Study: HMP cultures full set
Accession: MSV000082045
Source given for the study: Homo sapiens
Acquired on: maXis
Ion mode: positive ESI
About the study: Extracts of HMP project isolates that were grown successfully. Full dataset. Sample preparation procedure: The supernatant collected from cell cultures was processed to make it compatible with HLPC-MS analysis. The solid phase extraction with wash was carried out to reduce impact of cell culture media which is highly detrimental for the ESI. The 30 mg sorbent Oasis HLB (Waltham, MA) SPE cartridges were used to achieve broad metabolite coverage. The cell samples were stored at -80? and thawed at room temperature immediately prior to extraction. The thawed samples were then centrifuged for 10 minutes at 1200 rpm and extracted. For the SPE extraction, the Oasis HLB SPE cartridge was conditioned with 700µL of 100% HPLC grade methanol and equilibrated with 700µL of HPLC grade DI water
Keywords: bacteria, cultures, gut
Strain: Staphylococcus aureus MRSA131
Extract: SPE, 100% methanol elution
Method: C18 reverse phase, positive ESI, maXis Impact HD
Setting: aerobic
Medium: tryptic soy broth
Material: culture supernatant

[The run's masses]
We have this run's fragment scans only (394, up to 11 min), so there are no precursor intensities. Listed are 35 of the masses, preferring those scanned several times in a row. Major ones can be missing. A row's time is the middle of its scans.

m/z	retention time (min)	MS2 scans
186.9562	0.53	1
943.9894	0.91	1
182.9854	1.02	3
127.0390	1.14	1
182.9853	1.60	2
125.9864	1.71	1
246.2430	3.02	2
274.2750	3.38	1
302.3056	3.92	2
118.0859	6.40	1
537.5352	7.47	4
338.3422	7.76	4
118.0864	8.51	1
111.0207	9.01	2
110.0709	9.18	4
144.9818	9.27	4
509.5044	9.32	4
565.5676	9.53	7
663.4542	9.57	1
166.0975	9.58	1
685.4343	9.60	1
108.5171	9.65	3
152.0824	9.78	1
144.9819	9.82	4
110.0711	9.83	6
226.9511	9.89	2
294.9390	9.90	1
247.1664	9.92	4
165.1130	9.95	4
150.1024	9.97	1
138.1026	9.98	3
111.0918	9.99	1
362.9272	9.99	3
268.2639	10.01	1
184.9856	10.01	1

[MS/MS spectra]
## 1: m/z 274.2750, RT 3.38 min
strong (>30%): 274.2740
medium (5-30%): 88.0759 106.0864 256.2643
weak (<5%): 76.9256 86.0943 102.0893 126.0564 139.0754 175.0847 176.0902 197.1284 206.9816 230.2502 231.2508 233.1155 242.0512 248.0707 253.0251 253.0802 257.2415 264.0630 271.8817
Tentatively Lauryldiethanolamine, CCCCCCCCCCCCN(CCO)CCO or a related isomer (C16H35NO2, [M+H]+).

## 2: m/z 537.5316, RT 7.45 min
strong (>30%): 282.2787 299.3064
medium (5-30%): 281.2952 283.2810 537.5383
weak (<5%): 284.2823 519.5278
Tentatively N-[2-(hexadecanoylamino)ethyl]hexadecanamide, CCCCCCCCCCCCCCCC(=O)NCCNC(=O)CCCCCCCCCCCCCCC or a related isomer (C34H68N2O2, [M+H]+). (p = 0.66).
Peak assignments:
537.5383 = C34H69N2O2+ (precursor)
299.3064 = C18H39N2O+
282.2787 = C18H36NO+
281.2952 = C18H37N2+

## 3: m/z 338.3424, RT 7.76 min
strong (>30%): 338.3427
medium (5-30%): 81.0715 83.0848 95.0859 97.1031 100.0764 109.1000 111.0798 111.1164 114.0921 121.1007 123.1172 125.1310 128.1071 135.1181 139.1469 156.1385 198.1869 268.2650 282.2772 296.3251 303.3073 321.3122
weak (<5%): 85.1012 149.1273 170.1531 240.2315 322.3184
Likely formula C22H43NO ([M+H]+, ion C22H44NO+). (p = 0.95). Class: Fatty Acyls.
Peak assignments:
338.3427 = C22H44NO+ (precursor)
321.3122 = C22H41O+ loss of NH3
282.2772 = C18H36NO+ loss of C4H8
240.2315 = C15H30NO+ loss of C7H14
170.1531 = C10H20NO+ loss of C12H24
156.1385 = C9H18NO+ loss of C13H26
139.1469 = C10H19+ loss of C12H25NO
128.1071 = C7H14NO+
125.1310 = C9H17+
123.1172 = C9H15+
121.1007 = C9H13+
114.0921 = C6H12NO+
111.1164 = C8H15+
111.0798 = C7H11O+
109.1000 = C8H13+
100.0764 = C5H10NO+
95.0859 = C7H11+
85.1012 = C6H13+
83.0848 = C6H11+

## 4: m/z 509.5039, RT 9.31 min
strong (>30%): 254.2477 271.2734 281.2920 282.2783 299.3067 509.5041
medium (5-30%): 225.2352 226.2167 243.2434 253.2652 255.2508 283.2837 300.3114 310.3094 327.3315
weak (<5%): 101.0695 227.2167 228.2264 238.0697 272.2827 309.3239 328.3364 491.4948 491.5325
Likely formula C32H64N2O2 ([M+H]+, ion C32H65N2O2+). (p = 0.94). Class: Fatty Acyls.
Peak assignments:
509.5041 = C32H65N2O2+ (precursor)
310.3094 = C20H40NO+ loss of C12H25NO
299.3067 = C18H39N2O+
282.2783 = C18H36NO+
271.2734 = C16H35N2O+
254.2477 = C16H32NO+
243.2434 = C14H31N2O+
226.2167 = C14H28NO+
101.0695 = C4H9N2O+
Structure candidates for C32H64N2O2 [M+H]+, most likely first:
N-[2-(tetradecanoylamino)ethyl]hexadecanamide, CCCCCCCCCCCCCCCC(=O)NCCNC(=O)CCCCCCCCCCCCC (50%)
other (50%)

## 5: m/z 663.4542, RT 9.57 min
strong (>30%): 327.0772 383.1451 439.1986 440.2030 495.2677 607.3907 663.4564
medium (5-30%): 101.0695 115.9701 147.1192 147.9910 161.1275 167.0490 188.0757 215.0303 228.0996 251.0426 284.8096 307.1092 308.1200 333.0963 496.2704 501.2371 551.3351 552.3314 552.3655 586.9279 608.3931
Level 3: C42H63O4P | [M+H]+ | Tris(2,4-di-tert-butylphenyl)phosphate or isomer | CC(C)(C)c1ccc(OP(=O)(Oc2ccc(C(C)(C)C)cc2C(C)(C)C)Oc2ccc(C(C)(C)C)cc2C(C)(C)C)c(C(C)(C)C)c1.
Peak assignments:
607.3907 = C38H56O4P+ loss of C4H8
495.2677 = C30H40O4P+ loss of C12H24

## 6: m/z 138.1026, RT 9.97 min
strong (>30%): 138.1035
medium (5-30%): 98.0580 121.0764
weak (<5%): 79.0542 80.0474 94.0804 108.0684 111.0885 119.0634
Likely formula C7H11N3 ([M+H]+, ion C7H12N3+).

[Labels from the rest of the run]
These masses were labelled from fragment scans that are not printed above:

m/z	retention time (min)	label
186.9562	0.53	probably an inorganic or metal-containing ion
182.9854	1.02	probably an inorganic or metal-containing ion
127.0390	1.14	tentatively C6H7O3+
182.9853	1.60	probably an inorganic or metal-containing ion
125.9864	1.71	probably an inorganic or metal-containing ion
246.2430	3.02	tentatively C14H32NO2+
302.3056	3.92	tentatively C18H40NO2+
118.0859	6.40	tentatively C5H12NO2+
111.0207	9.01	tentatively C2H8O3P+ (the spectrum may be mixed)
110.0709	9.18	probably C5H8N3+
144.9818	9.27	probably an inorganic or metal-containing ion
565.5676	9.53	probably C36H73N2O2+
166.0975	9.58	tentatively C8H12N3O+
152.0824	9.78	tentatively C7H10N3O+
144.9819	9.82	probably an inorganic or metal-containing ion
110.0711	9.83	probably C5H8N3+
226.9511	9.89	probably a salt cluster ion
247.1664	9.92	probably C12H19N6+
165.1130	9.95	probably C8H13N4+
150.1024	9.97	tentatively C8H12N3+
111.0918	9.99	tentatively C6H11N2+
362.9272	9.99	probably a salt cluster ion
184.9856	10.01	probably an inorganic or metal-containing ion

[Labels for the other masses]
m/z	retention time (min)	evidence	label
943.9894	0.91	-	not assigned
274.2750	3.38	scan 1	tentatively Lauryldiethanolamine or an isomer, C16H35NO2 [M+H]+, usually a lab contaminant
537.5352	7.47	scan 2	tentatively N-[2-(hexadecanoylamino)ethyl]hexadecanamide or an isomer, C34H68N2O2 [M+H]+, usually a lab contaminant
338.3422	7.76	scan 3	probably C22H43NO [M+H]+
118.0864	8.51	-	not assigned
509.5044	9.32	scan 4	probably C32H64N2O2 [M+H]+
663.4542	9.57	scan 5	tentatively Tris(2,4-di-tert-butylphenyl)phosphate or an isomer, C42H63O4P [M+H]+, usually a lab contaminant
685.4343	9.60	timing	probably [M+Na]+ of the molecule that gives 663.4542 (tentatively Tris(2,4-di-tert-butylphenyl)phosphate or an isomer), usually a lab contaminant
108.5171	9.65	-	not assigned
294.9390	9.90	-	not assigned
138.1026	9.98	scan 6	probably C7H11N3 [M+H]+
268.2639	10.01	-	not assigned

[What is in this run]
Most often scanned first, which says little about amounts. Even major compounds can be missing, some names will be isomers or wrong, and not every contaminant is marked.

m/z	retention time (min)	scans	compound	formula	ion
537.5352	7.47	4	tentatively N-[2-(hexadecanoylamino)ethyl]hexadecanamide or an isomer, usually a lab contaminant	C34H68N2O2	[M+H]+
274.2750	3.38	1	tentatively Lauryldiethanolamine or an isomer, usually a lab contaminant	C16H35NO2	[M+H]+
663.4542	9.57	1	tentatively Tris(2,4-di-tert-butylphenyl)phosphate or an isomer, usually a lab contaminant	C42H63O4P	[M+H]+